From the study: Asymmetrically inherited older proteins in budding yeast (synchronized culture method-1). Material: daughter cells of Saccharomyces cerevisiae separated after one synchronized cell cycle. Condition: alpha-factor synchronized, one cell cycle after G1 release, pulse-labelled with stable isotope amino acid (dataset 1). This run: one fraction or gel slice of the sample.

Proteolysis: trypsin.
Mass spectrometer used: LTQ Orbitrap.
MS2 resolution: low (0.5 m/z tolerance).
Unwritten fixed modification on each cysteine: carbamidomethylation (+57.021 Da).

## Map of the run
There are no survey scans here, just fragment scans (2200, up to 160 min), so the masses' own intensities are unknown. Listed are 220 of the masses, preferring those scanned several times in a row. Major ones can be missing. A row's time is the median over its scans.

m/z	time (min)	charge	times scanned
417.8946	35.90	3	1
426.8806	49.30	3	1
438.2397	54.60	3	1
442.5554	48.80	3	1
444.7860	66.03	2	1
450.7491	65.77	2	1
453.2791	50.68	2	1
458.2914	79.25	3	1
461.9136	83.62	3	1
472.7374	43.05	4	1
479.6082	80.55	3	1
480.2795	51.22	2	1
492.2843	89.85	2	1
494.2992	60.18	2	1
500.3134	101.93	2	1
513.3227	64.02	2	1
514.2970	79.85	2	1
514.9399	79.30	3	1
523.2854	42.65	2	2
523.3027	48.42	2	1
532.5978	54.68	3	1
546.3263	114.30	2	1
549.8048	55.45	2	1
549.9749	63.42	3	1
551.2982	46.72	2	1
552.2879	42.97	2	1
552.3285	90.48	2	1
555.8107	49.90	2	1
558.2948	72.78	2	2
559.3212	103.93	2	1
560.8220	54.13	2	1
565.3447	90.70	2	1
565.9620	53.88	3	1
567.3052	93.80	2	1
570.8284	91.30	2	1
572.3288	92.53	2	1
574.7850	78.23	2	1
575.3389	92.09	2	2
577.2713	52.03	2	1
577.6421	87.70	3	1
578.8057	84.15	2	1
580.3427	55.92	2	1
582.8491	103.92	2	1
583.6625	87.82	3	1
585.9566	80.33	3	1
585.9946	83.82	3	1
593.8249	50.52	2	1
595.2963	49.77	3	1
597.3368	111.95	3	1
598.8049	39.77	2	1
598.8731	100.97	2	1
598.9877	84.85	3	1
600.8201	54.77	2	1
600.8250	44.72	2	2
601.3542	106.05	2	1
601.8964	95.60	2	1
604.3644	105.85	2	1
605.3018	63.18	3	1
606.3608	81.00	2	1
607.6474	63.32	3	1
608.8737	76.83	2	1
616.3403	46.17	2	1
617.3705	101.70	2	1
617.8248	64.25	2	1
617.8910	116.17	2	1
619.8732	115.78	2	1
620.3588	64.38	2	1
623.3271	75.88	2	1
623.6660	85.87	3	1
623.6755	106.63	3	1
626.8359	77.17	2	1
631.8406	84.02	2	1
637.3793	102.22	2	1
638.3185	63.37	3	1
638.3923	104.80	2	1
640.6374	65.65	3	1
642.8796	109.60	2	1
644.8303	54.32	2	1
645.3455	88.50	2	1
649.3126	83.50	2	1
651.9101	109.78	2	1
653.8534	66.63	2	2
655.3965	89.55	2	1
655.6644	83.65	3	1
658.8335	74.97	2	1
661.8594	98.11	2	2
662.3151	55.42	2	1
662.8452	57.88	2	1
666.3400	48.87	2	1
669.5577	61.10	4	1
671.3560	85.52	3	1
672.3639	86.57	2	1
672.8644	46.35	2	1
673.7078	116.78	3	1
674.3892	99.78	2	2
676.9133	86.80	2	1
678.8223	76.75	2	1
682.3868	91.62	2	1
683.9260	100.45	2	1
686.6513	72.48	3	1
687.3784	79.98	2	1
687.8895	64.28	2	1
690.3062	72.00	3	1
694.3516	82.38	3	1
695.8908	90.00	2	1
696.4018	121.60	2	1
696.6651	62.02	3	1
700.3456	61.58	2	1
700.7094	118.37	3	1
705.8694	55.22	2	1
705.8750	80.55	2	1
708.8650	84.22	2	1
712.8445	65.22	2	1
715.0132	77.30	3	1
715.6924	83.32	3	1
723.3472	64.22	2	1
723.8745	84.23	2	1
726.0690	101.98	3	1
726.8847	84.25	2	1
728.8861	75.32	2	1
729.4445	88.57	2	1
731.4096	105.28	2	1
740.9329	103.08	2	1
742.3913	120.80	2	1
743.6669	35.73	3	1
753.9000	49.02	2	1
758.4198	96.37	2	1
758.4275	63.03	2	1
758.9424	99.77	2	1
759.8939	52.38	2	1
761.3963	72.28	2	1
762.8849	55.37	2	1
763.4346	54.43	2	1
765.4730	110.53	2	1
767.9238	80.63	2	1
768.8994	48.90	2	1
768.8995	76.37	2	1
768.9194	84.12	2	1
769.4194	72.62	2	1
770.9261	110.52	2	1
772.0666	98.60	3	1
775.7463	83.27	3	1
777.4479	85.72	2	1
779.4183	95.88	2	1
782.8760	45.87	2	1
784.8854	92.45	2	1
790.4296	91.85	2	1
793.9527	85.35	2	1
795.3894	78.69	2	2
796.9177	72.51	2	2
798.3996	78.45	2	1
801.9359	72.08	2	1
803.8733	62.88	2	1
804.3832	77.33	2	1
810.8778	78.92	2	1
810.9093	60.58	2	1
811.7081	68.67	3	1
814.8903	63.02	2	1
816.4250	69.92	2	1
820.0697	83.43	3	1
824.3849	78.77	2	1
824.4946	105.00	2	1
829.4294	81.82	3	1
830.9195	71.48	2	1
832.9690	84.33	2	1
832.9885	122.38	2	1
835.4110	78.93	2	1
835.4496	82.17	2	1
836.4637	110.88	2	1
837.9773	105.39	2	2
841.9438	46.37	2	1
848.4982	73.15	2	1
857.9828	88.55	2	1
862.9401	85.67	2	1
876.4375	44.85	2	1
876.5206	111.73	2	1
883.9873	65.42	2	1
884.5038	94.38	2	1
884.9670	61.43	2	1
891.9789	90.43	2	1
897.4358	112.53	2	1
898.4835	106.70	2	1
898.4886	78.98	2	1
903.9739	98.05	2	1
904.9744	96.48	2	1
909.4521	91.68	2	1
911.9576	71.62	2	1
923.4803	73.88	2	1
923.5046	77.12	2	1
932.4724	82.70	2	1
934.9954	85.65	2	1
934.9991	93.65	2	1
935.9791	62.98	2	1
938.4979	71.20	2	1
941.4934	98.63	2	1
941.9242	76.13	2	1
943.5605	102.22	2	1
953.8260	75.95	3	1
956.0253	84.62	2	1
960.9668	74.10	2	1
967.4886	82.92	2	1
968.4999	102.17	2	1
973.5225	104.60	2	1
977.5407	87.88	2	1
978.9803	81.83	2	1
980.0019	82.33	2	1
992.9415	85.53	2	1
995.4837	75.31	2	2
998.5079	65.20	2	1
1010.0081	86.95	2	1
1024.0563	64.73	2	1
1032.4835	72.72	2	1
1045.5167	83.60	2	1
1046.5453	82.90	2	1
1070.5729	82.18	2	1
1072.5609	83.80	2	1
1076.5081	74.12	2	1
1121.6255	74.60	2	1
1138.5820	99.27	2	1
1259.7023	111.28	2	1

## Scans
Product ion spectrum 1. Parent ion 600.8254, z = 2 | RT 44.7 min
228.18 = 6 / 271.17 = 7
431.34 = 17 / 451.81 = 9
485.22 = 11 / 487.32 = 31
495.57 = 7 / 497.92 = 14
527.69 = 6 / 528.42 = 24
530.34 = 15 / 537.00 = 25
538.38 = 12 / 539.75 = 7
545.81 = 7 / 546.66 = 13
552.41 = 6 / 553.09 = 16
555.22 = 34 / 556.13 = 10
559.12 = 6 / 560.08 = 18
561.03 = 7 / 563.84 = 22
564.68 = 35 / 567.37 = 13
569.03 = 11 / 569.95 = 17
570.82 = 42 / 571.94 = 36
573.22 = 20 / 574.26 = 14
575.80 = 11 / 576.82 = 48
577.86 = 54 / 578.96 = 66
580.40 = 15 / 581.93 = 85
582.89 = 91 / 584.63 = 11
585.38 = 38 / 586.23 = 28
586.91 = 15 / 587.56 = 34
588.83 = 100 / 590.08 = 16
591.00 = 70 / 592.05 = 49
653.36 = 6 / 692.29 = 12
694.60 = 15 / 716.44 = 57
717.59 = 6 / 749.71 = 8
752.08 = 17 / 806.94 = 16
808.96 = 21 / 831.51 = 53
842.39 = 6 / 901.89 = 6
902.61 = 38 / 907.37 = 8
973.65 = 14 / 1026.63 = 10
Ions assigned: 716.44 y6+, 831.51 y7+, 902.61 y8+, 487.32 y9++, 537.00 y10++, 431.34 y3+, 530.34 y4+, 973.65 y9+, 485.22 b6+, 451.81 y8++, 907.37 b10+, 271.17 a4+, 653.36 b8-H2O+, 717.59 y6+ iso1, 228.18 b3+
Proposed sequence: GAVAADGEVHLR[Label:13C(6)]
Reliability: 0.99
Also possible: none

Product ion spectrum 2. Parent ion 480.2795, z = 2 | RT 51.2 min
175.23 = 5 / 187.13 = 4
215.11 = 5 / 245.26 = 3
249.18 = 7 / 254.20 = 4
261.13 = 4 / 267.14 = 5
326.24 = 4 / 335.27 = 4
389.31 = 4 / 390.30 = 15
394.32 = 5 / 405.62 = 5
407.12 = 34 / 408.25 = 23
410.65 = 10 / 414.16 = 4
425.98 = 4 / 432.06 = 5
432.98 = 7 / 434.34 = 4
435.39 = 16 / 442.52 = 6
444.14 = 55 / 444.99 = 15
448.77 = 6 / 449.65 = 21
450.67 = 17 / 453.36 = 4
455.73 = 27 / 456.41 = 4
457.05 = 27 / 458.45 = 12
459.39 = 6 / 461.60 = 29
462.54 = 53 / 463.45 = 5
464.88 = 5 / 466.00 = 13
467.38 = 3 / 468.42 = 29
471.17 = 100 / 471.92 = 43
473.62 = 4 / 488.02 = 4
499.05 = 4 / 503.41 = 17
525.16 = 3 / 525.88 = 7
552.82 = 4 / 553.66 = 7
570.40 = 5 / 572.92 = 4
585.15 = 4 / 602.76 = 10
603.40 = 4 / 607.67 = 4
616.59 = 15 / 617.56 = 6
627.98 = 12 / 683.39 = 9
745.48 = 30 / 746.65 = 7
Ions assigned: 471.17 p-H2O++, 745.48 y6+, 503.41 y4+, 390.30 y3+, 616.59 y5+, 746.65 y6+ iso1, 617.56 y5+ iso1, 570.40 b5+, 175.23 y1+, 187.13 a2+, 326.24 b3-H2O+
Proposed sequence: LTEIINTR
Reliability: 0.98
Also possible: none

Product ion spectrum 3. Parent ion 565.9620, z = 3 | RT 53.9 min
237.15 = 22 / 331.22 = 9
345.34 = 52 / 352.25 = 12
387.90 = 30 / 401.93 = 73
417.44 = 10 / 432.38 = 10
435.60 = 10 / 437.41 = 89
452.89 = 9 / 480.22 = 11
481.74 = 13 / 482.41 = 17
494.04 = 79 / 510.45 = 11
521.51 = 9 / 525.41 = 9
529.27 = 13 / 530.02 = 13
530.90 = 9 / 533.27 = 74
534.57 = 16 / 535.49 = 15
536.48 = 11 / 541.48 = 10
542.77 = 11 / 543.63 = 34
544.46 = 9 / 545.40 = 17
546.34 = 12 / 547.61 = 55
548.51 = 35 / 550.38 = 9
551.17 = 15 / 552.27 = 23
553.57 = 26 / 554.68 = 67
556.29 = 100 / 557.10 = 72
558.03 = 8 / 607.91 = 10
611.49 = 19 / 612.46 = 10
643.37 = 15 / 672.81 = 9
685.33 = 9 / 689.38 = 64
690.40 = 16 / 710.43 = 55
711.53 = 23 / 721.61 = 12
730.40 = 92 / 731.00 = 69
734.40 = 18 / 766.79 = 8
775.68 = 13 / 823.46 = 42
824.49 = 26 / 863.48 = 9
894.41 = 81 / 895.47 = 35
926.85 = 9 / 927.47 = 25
Ions assigned: 730.40 y13++, 437.41 b8++, 894.41 y8+, 494.04 b9++, 533.27 y14+++, 401.93 b7++, 689.38 b6+, 710.43 y6+, 345.34 b6++, 823.46 y7+, 895.47 y8+ iso1, 543.63 b10++, 824.49 y7+ iso1, 552.27 b5+, 711.53 y6+ iso1, 237.15 b2+, 482.41 y4+, 690.40 b6+ iso1, 643.37 b12++, 775.68 b14++, 352.25 b3+, 607.91 b11++, 672.81 y12++
Proposed sequence: VHDAEHIAIVEATYK
Reliability: 0.99
Also possible: none

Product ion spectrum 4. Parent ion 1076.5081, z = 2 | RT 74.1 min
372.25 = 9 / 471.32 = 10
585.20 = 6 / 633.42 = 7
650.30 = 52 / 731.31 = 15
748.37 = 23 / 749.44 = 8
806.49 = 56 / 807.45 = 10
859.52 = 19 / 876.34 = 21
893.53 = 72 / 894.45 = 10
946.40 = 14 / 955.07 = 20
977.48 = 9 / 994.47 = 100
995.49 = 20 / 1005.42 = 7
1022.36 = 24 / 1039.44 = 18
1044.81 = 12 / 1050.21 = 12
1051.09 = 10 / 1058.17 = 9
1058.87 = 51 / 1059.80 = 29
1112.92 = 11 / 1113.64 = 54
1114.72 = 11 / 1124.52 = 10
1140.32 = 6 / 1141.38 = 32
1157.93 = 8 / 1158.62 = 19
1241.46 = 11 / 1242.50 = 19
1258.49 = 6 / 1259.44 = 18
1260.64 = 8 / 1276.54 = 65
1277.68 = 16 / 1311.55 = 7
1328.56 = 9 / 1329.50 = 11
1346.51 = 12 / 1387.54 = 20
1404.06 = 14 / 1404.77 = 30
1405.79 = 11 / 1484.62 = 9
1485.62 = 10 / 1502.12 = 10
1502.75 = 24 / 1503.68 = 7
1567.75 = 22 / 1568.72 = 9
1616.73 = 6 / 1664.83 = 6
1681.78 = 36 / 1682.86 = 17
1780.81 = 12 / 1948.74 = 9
Ions assigned: 1276.54 y12+, 1113.64 y11+, 1681.78 y15+, 1404.77 y13+, 1022.36 b8-NH3+, 748.37 b6+, 1567.75 y14+, 876.34 b7+, 955.07 y17++, 1039.44 b8+, 1682.86 y15+ iso1, 1277.68 y12+ iso1, 731.31 b6-NH3+, 1780.81 y16+, 1114.72 y11+ iso1, 1405.79 y13+ iso1, 471.32 b4+, 1124.52 a9+, 1568.72 y14+ iso1, 372.25 b3+, 749.44 b6+ iso1, 1664.83 y15-NH3+, 1258.49 y12-H2O+, 585.20 b5+
Proposed sequence: NEQVNYQYLTSGVNNSMGK[Label:13C(6)]
Reliability: 0.90
Also possible: none

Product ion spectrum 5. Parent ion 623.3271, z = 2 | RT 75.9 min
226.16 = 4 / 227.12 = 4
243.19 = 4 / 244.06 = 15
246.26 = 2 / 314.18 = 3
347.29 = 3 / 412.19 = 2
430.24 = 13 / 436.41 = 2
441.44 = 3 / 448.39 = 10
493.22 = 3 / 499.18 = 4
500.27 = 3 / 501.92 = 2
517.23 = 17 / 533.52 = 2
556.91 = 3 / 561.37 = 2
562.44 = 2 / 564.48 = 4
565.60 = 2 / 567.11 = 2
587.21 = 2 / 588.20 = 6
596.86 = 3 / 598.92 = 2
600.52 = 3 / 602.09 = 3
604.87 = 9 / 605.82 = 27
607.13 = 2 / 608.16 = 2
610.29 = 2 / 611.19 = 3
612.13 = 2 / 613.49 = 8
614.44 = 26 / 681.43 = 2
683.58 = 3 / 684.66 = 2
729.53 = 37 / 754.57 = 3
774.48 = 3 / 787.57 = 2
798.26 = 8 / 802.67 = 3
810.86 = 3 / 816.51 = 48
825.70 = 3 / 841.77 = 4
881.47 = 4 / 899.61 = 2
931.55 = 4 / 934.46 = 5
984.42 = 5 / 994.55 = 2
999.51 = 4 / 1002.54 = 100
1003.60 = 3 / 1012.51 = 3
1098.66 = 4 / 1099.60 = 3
Ions assigned: 1002.54 y9+, 816.51 y8+, 729.53 y7+, 517.23 b4+, 244.06 b2+, 430.24 b3+, 448.39 y4+, 227.12 b2-NH3+, 499.18 b4-H2O+, 881.47 b8-H2O+, 226.16 b2-H2O+, 1012.51 b9+, 347.29 y3+, 1003.60 y9+ iso1, 899.61 b8+, 561.37 y5+, 994.55 b9-H2O+, 412.19 b3-H2O+
Proposed sequence: DQWSPALTLSK
Reliability: 0.99
Also possible: none

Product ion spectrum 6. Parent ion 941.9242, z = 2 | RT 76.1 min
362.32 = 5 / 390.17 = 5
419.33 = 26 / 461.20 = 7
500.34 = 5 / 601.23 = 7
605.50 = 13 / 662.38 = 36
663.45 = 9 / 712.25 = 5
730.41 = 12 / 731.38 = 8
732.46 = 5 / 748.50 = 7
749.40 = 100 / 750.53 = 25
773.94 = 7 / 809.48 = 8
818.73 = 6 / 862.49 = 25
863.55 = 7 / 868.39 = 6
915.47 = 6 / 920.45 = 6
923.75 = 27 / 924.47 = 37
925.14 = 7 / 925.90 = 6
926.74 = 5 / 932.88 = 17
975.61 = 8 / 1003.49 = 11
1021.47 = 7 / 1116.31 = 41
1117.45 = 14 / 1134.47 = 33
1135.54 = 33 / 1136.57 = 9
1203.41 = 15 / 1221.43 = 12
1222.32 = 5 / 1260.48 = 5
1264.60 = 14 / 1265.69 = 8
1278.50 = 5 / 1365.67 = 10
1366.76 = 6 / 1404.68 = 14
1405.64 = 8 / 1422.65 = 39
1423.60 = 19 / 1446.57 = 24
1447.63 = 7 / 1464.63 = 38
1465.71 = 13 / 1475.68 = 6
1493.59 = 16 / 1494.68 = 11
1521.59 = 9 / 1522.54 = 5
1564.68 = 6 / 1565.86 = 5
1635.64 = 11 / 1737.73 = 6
Ions assigned: 749.40 y7+, 1422.65 y13+, 1464.63 b14+, 662.38 y6+, 1135.54 y10+, 1134.47 b11+, 419.33 y4+, 862.49 y8+, 750.53 y7+ iso1, 1446.57 b14-H2O+, 1423.60 y13+ iso1, 932.88 p-H2O++, 1493.59 y14+, 1203.41 b12-H2O+, 1404.68 y13-H2O+, 1264.60 y11+, 605.50 y5+, 1465.71 b14+ iso1, 1221.43 b12+, 730.41 b8-H2O+, 1635.64 b16+ or y16+, 1494.68 y14+ iso1, 1003.49 b10-H2O+, 1365.67 y12+, 663.45 y6+ iso1, 1136.57 y10+ iso1, 1521.59 b15+, 809.48 y16-H2O++, 975.61 y9+, 1265.69 y11+ iso1, 863.55 y8+ iso1, 1447.63 b14-H2O+ iso1, 748.50 b8+, 1021.47 b10+, 601.23 b7-H2O+, 773.94 y15-H2O++, 461.20 b5+, 1366.76 y12+ iso1, 1564.68 y15+, 1475.68 y14-H2O+, 1522.54 b15+ iso1, 1260.48 b13-H2O+, 1222.32 b12+ iso1, 1565.86 y15+ iso1, 500.34 b6-H2O+, 1278.50 b13+, 390.17 b4+
Proposed sequence: SCAAAGTECLISGWGNTK
Reliability: 0.99
Also possible: none

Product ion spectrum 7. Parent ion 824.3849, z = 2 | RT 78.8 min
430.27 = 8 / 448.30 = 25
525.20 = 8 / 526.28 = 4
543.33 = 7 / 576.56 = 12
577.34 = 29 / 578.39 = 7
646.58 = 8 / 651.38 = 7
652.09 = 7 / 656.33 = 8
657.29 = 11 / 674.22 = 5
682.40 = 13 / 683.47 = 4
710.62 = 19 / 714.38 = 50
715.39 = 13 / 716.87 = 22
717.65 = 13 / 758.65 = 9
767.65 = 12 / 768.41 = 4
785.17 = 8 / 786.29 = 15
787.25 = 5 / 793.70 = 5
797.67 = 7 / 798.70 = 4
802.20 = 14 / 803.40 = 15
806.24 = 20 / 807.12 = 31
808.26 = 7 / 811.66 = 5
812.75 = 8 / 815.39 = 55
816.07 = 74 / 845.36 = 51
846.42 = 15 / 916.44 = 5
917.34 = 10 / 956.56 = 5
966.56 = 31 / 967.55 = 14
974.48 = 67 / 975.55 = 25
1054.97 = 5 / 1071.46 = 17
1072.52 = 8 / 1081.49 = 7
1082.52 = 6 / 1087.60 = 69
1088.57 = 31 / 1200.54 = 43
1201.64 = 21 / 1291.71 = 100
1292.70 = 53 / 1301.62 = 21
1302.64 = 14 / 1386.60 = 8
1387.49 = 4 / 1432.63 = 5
Ions assigned: 1087.60 y8+, 974.48 y7+, 815.39 p-H2O++, 845.36 y6+, 714.38 y5+, 1200.54 y9+ or b10+, 1088.57 y8+ iso1, 577.34 y4+, 448.30 y3+ or b4+, 975.55 y7+ iso1, 716.87 y11++, 1301.62 y10+, 1071.46 b9+, 846.42 y6+ iso1, 803.40 b7+, 1302.64 y10+ iso1, 715.39 y5+ iso1, 767.65 y12++, 657.29 b6-NH3+, 917.34 b8-NH3+, 1072.52 b9+ iso1, 1386.60 b11+, 656.33 b6-H2O+, 651.38 y10++, 578.39 y4+ iso1, 543.33 b5-H2O+, 916.44 b8-H2O+, 1432.63 y11+, 956.56 y7-H2O+, 1387.49 b11+ iso1
Proposed sequence: NTMTLLEMHEWSR
Reliability: 0.99
Also possible: none

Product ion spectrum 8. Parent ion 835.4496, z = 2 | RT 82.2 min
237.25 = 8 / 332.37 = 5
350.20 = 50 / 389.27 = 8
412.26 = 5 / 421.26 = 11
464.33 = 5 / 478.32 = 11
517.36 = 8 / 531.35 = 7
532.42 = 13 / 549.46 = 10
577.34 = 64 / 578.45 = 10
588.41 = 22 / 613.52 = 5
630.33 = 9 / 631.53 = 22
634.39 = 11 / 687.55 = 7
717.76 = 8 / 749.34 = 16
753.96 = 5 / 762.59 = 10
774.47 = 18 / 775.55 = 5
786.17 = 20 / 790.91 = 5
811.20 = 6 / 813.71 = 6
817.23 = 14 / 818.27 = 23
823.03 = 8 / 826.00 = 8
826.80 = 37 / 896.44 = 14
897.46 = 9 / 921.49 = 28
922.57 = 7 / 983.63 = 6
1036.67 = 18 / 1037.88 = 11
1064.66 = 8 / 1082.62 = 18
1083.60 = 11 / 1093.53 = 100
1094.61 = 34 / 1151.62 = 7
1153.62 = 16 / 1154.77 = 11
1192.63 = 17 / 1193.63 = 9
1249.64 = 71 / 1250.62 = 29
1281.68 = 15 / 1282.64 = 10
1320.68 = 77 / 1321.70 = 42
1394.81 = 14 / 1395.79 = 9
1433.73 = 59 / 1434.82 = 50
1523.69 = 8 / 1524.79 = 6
Ions assigned: 1093.53 y10+, 1320.68 y13+, 1249.64 y12+, 577.34 b6+, 1433.73 y14+, 1434.82 y14+ iso1, 350.20 b3+, 1321.70 y13+ iso1, 826.80 p-H2O++, 1094.61 y10+ iso1, 1250.62 y12+ iso1, 921.49 y8+, 588.41 y5+, 786.17 y15++, 1036.67 y9+, 774.47 y7+, 1082.62 b11+, 1192.63 y11+, 1153.62 b12+, 749.34 b8+, 1281.68 b13+, 1394.81 b14+, 896.44 b9+, 478.32 b5+, 1154.77 b12+ iso1, 634.39 b7+, 1083.60 b11+ iso1, 421.26 b4+, 762.59 b15++, 1282.64 b13+ iso1, 578.45 b6+ iso1, 1193.63 y11+ iso1, 1395.79 b14+ iso1, 897.46 b9+ iso1, 1523.69 b15+, 237.25 b2+, 517.36 y4+, 389.27 y3+, 1064.66 b11-H2O+, 922.57 y8+ iso1, 687.55 y6+, 1524.79 b15+ iso1, 983.63 b10+, 775.55 y7+ iso1, 332.37 b3-H2O+
Proposed sequence: VHIAGVGDFSVAQIEK
Reliability: 0.99
Also possible: none

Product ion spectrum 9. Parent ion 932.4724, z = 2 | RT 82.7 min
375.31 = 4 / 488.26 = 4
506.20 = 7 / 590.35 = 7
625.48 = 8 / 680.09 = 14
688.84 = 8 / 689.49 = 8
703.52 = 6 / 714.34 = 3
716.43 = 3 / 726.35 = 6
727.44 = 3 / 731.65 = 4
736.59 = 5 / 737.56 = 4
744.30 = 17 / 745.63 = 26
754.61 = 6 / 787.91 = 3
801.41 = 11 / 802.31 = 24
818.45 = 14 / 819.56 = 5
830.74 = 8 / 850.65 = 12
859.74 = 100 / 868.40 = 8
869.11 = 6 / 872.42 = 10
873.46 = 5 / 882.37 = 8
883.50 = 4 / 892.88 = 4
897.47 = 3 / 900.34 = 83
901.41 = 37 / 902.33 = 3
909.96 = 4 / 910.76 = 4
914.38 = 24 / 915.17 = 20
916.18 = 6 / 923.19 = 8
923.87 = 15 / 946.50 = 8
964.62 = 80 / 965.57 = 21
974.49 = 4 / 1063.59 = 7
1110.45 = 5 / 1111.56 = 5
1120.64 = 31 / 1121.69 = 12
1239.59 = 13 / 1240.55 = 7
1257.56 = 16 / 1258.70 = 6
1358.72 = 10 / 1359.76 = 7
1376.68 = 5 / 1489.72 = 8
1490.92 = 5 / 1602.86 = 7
Ions assigned: 859.74 b15++, 900.34 b8+, 964.62 y8+, 901.41 b8+ iso1, 1120.64 y10+, 745.63 b13++, 965.57 y8+ iso1, 744.30 b6+, 1257.56 y11+, 680.09 y12++, 1239.59 b11+, 1121.69 y10+ iso1, 801.41 b7+, 1358.72 y12+, 872.42 a8+, 688.84 b12++, 882.37 b8-H2O+, 830.74 y14++, 1489.72 b13+, 625.48 y5+, 946.50 y8-H2O+, 1602.86 b14+, 1063.59 y9+, 506.20 b4+, 1240.55 b11+ iso1, 1359.76 y12+ iso1, 1258.70 y11+ iso1, 726.35 b6-H2O+, 1376.68 b12+, 1110.45 b10+, 1490.92 b13+ iso1, 1111.56 b10+ iso1, 883.50 b8-H2O+ iso1, 375.31 y3+, 727.44 b6-H2O+ iso1, 716.43 a6+
Proposed sequence: FGWDTHGVPIEHIIDK
Reliability: 0.99
Also possible: none

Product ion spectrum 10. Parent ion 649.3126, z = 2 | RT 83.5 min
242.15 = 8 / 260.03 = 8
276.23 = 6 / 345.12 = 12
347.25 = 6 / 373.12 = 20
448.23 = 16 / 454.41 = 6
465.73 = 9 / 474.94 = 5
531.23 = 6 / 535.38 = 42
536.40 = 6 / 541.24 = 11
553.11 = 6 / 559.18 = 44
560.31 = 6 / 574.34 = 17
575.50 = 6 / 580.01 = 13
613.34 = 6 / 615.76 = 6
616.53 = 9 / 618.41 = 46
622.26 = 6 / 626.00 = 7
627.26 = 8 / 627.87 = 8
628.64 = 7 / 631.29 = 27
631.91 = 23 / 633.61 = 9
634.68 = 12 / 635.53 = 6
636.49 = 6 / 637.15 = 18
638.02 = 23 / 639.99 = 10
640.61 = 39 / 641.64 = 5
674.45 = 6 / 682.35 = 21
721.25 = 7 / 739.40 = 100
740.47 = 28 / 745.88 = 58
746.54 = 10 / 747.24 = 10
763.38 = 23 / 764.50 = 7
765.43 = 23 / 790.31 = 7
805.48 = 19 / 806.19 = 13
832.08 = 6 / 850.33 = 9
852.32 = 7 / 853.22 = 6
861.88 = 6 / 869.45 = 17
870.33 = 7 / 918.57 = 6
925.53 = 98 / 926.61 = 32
Ions assigned: 739.40 y7+, 925.53 y8+, 559.18 b5+, 535.38 y5+, 640.61 p-H2O++, 926.61 y8+ iso1, 740.47 y7+ iso1, 763.38 b7+, 682.35 y6+, 373.12 b4+, 448.23 y4+, 345.12 a4+, 541.24 b5-H2O+, 850.33 b8+, 260.03 b3+, 242.15 b3-H2O+, 764.50 b7+ iso1, 347.25 y3+, 560.31 b5+ iso1, 536.40 y5+ iso1, 276.23 y2+, 531.23 a5+
Proposed sequence: DSGLWGFSTATR
Reliability: 0.99
Also possible: none

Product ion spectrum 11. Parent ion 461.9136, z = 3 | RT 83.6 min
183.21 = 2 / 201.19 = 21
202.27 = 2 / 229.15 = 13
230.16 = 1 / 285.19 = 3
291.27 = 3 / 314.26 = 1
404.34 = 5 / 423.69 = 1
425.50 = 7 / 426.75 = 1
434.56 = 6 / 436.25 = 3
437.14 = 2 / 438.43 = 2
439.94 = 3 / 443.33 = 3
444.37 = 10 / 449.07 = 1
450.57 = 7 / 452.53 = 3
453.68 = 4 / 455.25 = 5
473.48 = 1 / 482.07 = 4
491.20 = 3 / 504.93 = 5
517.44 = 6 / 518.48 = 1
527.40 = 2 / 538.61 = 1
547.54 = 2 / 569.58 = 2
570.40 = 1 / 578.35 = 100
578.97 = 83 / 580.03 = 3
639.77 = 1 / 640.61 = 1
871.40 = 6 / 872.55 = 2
Ions assigned: 578.35 y10++, 201.19 a2+, 229.15 b2+, 517.44 y5+, 434.56 b7++, 404.34 y4+, 504.93 y9++, 291.27 y3+, 436.25 y8++, 518.48 y5+ iso1
Proposed sequence: DLFHPEQLISGK
Reliability: 0.99
Also possible: none

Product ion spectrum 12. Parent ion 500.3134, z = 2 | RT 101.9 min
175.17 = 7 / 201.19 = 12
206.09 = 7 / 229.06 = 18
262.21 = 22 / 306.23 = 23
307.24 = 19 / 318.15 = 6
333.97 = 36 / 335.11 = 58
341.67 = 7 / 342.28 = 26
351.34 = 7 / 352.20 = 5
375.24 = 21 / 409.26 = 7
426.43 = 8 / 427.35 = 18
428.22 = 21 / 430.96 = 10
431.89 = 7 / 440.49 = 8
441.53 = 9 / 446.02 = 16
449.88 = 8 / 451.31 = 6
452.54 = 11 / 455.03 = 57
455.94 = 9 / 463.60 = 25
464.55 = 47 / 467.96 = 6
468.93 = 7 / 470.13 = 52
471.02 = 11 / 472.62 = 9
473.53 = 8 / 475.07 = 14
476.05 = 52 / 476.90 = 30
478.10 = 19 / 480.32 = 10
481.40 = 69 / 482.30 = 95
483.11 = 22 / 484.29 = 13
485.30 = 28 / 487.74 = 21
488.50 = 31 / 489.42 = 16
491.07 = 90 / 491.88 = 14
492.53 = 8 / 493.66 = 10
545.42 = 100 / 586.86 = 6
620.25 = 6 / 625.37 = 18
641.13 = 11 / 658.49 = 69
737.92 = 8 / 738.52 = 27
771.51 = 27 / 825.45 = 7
Ions assigned: 545.42 y5+, 491.07 p-H2O++, 658.49 y6+, 488.50 y4+, 771.51 y7+, 738.52 b7+, 342.28 b3+, 262.21 y2+, 375.24 y3+, 229.06 b2+, 625.37 b6+, 427.35 a4+, 201.19 a2+, 175.17 y1+, 825.45 b8+
Proposed sequence: DLLIGLLSR
Reliability: 0.99
Also possible: none

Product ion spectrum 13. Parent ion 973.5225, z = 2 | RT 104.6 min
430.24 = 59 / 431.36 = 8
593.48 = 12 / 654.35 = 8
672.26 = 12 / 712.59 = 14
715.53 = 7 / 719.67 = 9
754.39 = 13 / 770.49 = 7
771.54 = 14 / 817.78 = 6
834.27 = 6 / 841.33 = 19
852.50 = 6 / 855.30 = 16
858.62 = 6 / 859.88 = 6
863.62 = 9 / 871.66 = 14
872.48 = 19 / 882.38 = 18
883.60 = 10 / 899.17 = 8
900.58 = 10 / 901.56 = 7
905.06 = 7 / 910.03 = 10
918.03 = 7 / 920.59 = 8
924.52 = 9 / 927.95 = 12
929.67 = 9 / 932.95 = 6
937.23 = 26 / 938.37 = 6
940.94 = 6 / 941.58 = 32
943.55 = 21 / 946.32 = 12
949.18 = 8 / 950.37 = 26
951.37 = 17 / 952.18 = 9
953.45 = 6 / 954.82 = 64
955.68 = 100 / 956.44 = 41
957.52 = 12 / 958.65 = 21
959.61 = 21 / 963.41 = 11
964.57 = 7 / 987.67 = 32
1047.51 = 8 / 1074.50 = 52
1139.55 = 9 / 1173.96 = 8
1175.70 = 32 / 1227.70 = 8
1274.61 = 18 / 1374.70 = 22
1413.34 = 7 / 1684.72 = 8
Ions assigned: 1074.50 y10+, 987.67 y9+, 941.58 b9-H2O+, 1175.70 y11+, 872.48 b8+, 1274.61 y12+, 771.54 b7+, 754.39 b7-NH3+, 672.26 b6+, 1684.72 b16+, 654.35 b6-H2O+, 859.88 y16++
Proposed sequence: NLFALLVTSPNNESAISR
Reliability: 0.90
Also possible: none

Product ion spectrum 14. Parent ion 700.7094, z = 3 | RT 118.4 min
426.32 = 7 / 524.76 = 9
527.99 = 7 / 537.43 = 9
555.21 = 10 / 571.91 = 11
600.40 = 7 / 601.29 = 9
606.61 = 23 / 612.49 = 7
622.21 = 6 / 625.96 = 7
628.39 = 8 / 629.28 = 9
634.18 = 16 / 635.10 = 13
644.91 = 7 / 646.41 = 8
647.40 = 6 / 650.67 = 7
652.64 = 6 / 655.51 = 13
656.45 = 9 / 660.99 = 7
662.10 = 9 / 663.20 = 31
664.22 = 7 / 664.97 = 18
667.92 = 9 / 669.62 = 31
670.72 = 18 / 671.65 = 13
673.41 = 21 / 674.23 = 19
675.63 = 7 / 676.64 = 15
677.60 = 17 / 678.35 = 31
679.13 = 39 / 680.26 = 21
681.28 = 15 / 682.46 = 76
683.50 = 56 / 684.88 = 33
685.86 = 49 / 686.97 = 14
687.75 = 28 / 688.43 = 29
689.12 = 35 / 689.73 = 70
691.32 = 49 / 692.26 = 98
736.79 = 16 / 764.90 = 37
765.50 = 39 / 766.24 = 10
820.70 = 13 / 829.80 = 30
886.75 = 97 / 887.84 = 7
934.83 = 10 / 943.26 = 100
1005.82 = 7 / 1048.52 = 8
Ions assigned: 943.26 y16++, 886.75 y15++, 764.90 y13++, 663.20 y11++, 829.80 y14++, 606.61 y10++, 736.79 y12++, 555.21 b5-NH3+, 629.28 b6+, 524.76 y9++, 601.29 a6+, 1048.52 y9+, 426.32 b4-NH3+
Proposed sequence: TNLNEGFLYPIVDLLNHK
Reliability: 0.90
Also possible: none

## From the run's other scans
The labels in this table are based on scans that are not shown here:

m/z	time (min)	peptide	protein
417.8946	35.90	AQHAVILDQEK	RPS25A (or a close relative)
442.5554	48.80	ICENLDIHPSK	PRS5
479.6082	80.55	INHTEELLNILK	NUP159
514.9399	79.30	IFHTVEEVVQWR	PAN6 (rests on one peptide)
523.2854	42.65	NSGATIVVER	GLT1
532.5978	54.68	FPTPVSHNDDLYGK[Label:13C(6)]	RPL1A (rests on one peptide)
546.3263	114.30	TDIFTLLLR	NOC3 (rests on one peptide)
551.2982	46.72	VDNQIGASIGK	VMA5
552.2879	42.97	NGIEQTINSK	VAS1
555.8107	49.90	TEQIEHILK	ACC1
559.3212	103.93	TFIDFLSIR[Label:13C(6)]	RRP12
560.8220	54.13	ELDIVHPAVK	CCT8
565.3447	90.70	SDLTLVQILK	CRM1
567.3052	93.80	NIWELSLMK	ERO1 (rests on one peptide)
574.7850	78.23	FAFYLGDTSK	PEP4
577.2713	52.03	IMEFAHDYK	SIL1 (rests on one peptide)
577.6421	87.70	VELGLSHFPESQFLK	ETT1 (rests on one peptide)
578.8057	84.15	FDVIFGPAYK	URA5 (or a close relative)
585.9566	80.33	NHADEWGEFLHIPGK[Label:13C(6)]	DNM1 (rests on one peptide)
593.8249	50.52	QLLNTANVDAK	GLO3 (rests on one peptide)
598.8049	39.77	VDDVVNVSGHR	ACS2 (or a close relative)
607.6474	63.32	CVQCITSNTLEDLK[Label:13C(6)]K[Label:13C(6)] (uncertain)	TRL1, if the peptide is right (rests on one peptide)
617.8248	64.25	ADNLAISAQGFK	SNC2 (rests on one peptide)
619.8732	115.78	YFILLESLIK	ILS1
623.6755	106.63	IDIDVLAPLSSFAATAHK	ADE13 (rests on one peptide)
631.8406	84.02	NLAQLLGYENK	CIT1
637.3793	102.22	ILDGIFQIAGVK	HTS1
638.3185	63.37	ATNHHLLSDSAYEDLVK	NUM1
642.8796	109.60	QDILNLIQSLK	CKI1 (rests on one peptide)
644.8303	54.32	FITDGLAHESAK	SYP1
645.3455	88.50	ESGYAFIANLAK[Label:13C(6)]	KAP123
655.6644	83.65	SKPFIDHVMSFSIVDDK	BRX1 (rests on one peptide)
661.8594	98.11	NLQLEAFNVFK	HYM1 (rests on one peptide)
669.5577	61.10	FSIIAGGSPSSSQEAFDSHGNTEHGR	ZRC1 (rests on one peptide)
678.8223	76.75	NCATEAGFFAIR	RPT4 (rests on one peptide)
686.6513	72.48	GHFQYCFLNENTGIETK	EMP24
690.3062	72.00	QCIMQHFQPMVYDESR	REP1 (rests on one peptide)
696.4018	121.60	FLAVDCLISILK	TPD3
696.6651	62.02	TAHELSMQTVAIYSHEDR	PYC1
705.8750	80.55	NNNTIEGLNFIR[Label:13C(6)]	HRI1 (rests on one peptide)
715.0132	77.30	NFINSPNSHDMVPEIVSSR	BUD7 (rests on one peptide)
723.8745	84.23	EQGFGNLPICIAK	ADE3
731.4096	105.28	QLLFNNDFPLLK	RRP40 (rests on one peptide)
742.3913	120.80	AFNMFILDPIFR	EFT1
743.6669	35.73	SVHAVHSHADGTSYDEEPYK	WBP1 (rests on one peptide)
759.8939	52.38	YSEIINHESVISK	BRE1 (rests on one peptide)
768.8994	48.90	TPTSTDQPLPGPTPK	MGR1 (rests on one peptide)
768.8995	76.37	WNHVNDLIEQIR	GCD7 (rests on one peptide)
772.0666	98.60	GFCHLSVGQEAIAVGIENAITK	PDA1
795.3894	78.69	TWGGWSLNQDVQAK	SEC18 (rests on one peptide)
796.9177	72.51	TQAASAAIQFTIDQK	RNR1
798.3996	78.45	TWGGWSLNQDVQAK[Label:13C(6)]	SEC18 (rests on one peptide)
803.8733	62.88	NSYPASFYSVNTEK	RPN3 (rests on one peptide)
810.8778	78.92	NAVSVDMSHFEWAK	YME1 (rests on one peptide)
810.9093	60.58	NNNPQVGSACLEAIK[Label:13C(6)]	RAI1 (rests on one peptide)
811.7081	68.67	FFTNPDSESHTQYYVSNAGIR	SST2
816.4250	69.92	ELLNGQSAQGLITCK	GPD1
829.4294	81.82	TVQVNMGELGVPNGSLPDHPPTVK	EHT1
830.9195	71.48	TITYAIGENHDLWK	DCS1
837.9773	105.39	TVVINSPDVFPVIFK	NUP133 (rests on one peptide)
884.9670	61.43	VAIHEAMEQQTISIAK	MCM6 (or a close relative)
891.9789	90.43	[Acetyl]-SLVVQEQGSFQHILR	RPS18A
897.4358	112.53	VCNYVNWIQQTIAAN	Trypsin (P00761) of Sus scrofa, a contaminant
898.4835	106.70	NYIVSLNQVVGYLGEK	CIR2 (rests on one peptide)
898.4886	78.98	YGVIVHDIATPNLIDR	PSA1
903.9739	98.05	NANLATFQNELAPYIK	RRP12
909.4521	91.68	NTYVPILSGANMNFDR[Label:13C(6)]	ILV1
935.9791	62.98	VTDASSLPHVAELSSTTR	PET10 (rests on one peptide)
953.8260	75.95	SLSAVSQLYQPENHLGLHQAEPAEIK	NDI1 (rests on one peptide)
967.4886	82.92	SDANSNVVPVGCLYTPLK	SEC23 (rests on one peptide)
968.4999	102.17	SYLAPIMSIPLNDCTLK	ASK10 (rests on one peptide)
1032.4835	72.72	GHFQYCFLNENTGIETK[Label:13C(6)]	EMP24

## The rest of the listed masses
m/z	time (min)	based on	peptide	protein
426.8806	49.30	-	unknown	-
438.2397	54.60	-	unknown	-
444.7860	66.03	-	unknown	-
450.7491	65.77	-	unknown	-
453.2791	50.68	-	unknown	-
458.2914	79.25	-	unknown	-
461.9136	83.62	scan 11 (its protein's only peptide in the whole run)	DLFHPEQLISGK	TUB1 (rests on one peptide)
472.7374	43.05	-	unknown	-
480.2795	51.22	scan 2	LTEIINTR	GPD1
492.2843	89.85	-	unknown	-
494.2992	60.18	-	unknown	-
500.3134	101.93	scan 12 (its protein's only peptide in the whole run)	DLLIGLLSR	YPK1 (or a close relative) (rests on one peptide)
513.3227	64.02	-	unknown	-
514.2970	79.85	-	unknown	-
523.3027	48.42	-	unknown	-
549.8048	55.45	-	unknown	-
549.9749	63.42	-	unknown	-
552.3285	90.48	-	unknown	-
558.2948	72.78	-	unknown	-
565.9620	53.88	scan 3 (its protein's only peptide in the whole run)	VHDAEHIAIVEATYK	ADE8 (rests on one peptide)
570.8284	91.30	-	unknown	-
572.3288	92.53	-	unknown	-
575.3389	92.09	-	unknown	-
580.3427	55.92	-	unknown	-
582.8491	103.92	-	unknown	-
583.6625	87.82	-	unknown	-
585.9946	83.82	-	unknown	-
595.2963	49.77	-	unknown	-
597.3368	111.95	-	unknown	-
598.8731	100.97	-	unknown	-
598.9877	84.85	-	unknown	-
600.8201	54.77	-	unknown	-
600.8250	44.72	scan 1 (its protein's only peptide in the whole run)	GAVAADGEVHLR[Label:13C(6)]	HNM1 (rests on one peptide)
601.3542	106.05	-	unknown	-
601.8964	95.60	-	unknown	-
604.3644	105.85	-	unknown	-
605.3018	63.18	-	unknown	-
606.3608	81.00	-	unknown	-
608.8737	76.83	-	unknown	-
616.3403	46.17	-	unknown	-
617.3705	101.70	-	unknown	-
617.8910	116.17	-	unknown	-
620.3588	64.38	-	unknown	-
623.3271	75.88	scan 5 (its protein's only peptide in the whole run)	DQWSPALTLSK	UBC4 (or a close relative) (rests on one peptide)
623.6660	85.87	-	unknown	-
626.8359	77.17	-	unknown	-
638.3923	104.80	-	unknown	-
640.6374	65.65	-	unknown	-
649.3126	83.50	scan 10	DSGLWGFSTATR	COR1
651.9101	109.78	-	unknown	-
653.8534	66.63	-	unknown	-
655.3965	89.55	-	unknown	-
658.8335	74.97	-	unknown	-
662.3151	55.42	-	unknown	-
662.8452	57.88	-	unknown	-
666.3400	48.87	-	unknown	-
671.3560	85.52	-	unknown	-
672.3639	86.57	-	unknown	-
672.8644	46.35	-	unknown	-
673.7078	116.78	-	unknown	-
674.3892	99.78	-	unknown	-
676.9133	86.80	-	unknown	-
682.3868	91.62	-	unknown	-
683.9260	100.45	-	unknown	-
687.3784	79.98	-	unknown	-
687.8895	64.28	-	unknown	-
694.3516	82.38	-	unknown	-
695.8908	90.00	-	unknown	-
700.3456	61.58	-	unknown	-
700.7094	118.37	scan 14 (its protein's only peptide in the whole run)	TNLNEGFLYPIVDLLNHK	EFM1 (rests on one peptide)
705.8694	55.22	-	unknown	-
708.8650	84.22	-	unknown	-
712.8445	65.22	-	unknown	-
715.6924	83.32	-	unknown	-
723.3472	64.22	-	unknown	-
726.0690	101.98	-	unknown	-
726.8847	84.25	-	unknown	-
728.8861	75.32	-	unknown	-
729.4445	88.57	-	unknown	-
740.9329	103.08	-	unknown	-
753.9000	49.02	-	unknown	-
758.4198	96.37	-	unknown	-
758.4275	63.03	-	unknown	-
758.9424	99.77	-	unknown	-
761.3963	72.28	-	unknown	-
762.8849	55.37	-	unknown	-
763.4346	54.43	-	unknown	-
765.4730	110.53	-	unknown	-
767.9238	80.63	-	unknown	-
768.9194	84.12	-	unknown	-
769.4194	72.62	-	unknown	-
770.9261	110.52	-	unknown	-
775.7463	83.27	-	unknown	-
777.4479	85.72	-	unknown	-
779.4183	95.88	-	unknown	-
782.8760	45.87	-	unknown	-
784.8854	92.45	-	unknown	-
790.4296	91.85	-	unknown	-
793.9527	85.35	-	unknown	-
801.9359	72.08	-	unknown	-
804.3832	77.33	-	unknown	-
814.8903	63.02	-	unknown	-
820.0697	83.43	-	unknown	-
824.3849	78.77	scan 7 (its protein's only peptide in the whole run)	NTMTLLEMHEWSR	MET7 (rests on one peptide)
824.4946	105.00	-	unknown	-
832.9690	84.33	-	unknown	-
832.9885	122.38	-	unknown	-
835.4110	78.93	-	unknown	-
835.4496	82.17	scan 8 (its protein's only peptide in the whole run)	VHIAGVGDFSVAQIEK	BMS1 (rests on one peptide)
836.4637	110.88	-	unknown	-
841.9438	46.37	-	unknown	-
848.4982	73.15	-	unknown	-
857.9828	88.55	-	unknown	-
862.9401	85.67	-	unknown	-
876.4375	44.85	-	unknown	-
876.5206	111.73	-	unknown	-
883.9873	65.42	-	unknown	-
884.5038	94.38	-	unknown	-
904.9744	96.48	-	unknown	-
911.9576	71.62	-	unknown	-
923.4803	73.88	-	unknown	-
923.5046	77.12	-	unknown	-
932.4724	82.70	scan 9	FGWDTHGVPIEHIIDK	ILS1
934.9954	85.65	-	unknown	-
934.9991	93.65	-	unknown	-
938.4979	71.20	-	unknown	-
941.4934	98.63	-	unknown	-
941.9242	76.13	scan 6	SCAAAGTECLISGWGNTK	Trypsin (P00761) of Sus scrofa, a contaminant
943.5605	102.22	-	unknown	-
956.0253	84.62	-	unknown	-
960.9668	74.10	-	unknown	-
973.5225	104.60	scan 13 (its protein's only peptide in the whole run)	NLFALLVTSPNNESAISR	RKR1 (rests on one peptide)
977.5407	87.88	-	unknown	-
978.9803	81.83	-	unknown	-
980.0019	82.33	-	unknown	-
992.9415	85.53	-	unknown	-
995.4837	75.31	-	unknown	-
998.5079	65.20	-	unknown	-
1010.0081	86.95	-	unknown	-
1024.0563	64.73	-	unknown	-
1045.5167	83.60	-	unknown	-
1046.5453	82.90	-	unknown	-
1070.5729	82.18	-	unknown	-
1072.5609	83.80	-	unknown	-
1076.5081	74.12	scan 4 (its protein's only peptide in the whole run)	NEQVNYQYLTSGVNNSMGK[Label:13C(6)]	NAN1 (rests on one peptide)
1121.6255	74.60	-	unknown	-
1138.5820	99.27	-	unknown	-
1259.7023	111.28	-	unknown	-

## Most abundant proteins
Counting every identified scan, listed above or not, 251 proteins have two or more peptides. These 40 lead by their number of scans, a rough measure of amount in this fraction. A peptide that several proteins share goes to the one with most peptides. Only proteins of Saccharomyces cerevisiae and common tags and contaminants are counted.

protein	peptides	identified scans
Phosphoglycerate kinase (PGK1, P00560)	3	39
Pyruvate kinase 1 (CDC19, P00549)	7	22
Heat shock protein SSA2 (SSA2, P10592)	6	21
Alcohol dehydrogenase 1 (ADH1, P00330)	4	20
Trypsin (P00761, Sus scrofa), a common contaminant	3	20
Fatty acid synthase subunit alpha (FAS2, P19097)	14	19
Fructose-bisphosphate aldolase (FBA1, P14540)	6	18
Enolase 2 (ENO2, P00925)	4	13
Albumin (ALB, P02769, Bos taurus), a common contaminant	3	13
Pyruvate decarboxylase isozyme 1 (PDC1, P06169)	5	12
Elongation factor 2 (EFT1, P32324)	9	11
ATP-dependent molecular chaperone HSC82 (HSC82, P15108) (or a close relative)	6	10
Glucose-6-phosphate isomerase (PGI1, P12709)	6	10
Glyceraldehyde-3-phosphate dehydrogenase 3 (TDH3, P00359)	2	10
Acetyl-CoA carboxylase (ACC1, Q00955)	8	9
Importin subunit beta-4 (KAP123, P40069)	6	8
Ribosome-associated molecular chaperone SSB2 (SSB2, P40150)	5	8
ATP synthase subunit alpha, mitochondrial (ATP1, P07251)	4	8
Protein BMH1 (BMH1, P29311)	4	8
Hexokinase-2 (HXK2, P04807)	4	8
V-type proton ATPase catalytic subunit A (VMA1, P17255)	6	7
Fatty acid synthase subunit beta (FAS1, P07149)	6	7
Protein SCP160 (SCP160, P06105)	6	7
Isoleucine--tRNA ligase, cytoplasmic (ILS1, P09436)	5	7
Multifunctional protein URA2 (URA2, P07259)	6	6
ATP synthase subunit beta, mitochondrial (ATP2, P00830)	6	6
Saccharopepsin (PEP4, P07267)	5	6
Elongation factor 3A (YEF3, P16521)	5	6
Ribosome-associated complex subunit SSZ1 (SSZ1, P38788)	4	6
Phosphoribosylformylglycinamidine synthase (ADE6, P38972)	4	6
Large ribosomal subunit protein uL14A (RPL23A, P0CX41)	2	6
Glucose-6-phosphate 1-dehydrogenase (ZWF1, P11412)	5	5
ATP-dependent RNA helicase DED1 (DED1, P06634)	5	5
Adenosylhomocysteinase (SAH1, P39954)	5	5
Phosphoglucomutase 1 (PGM1, P33401)	5	5
Import motor subunit, mitochondrial (SSC1, P0CS90)	5	5
Cystathionine beta-synthase (CYS4, P32582)	4	5
Lysine--tRNA ligase, cytoplasmic (KRS1, P15180)	4	5
Non-selective voltage-gated ion channel 1 (POR1, P04840)	4	5
T-complex protein 1 subunit theta (CCT8, P47079)	4	5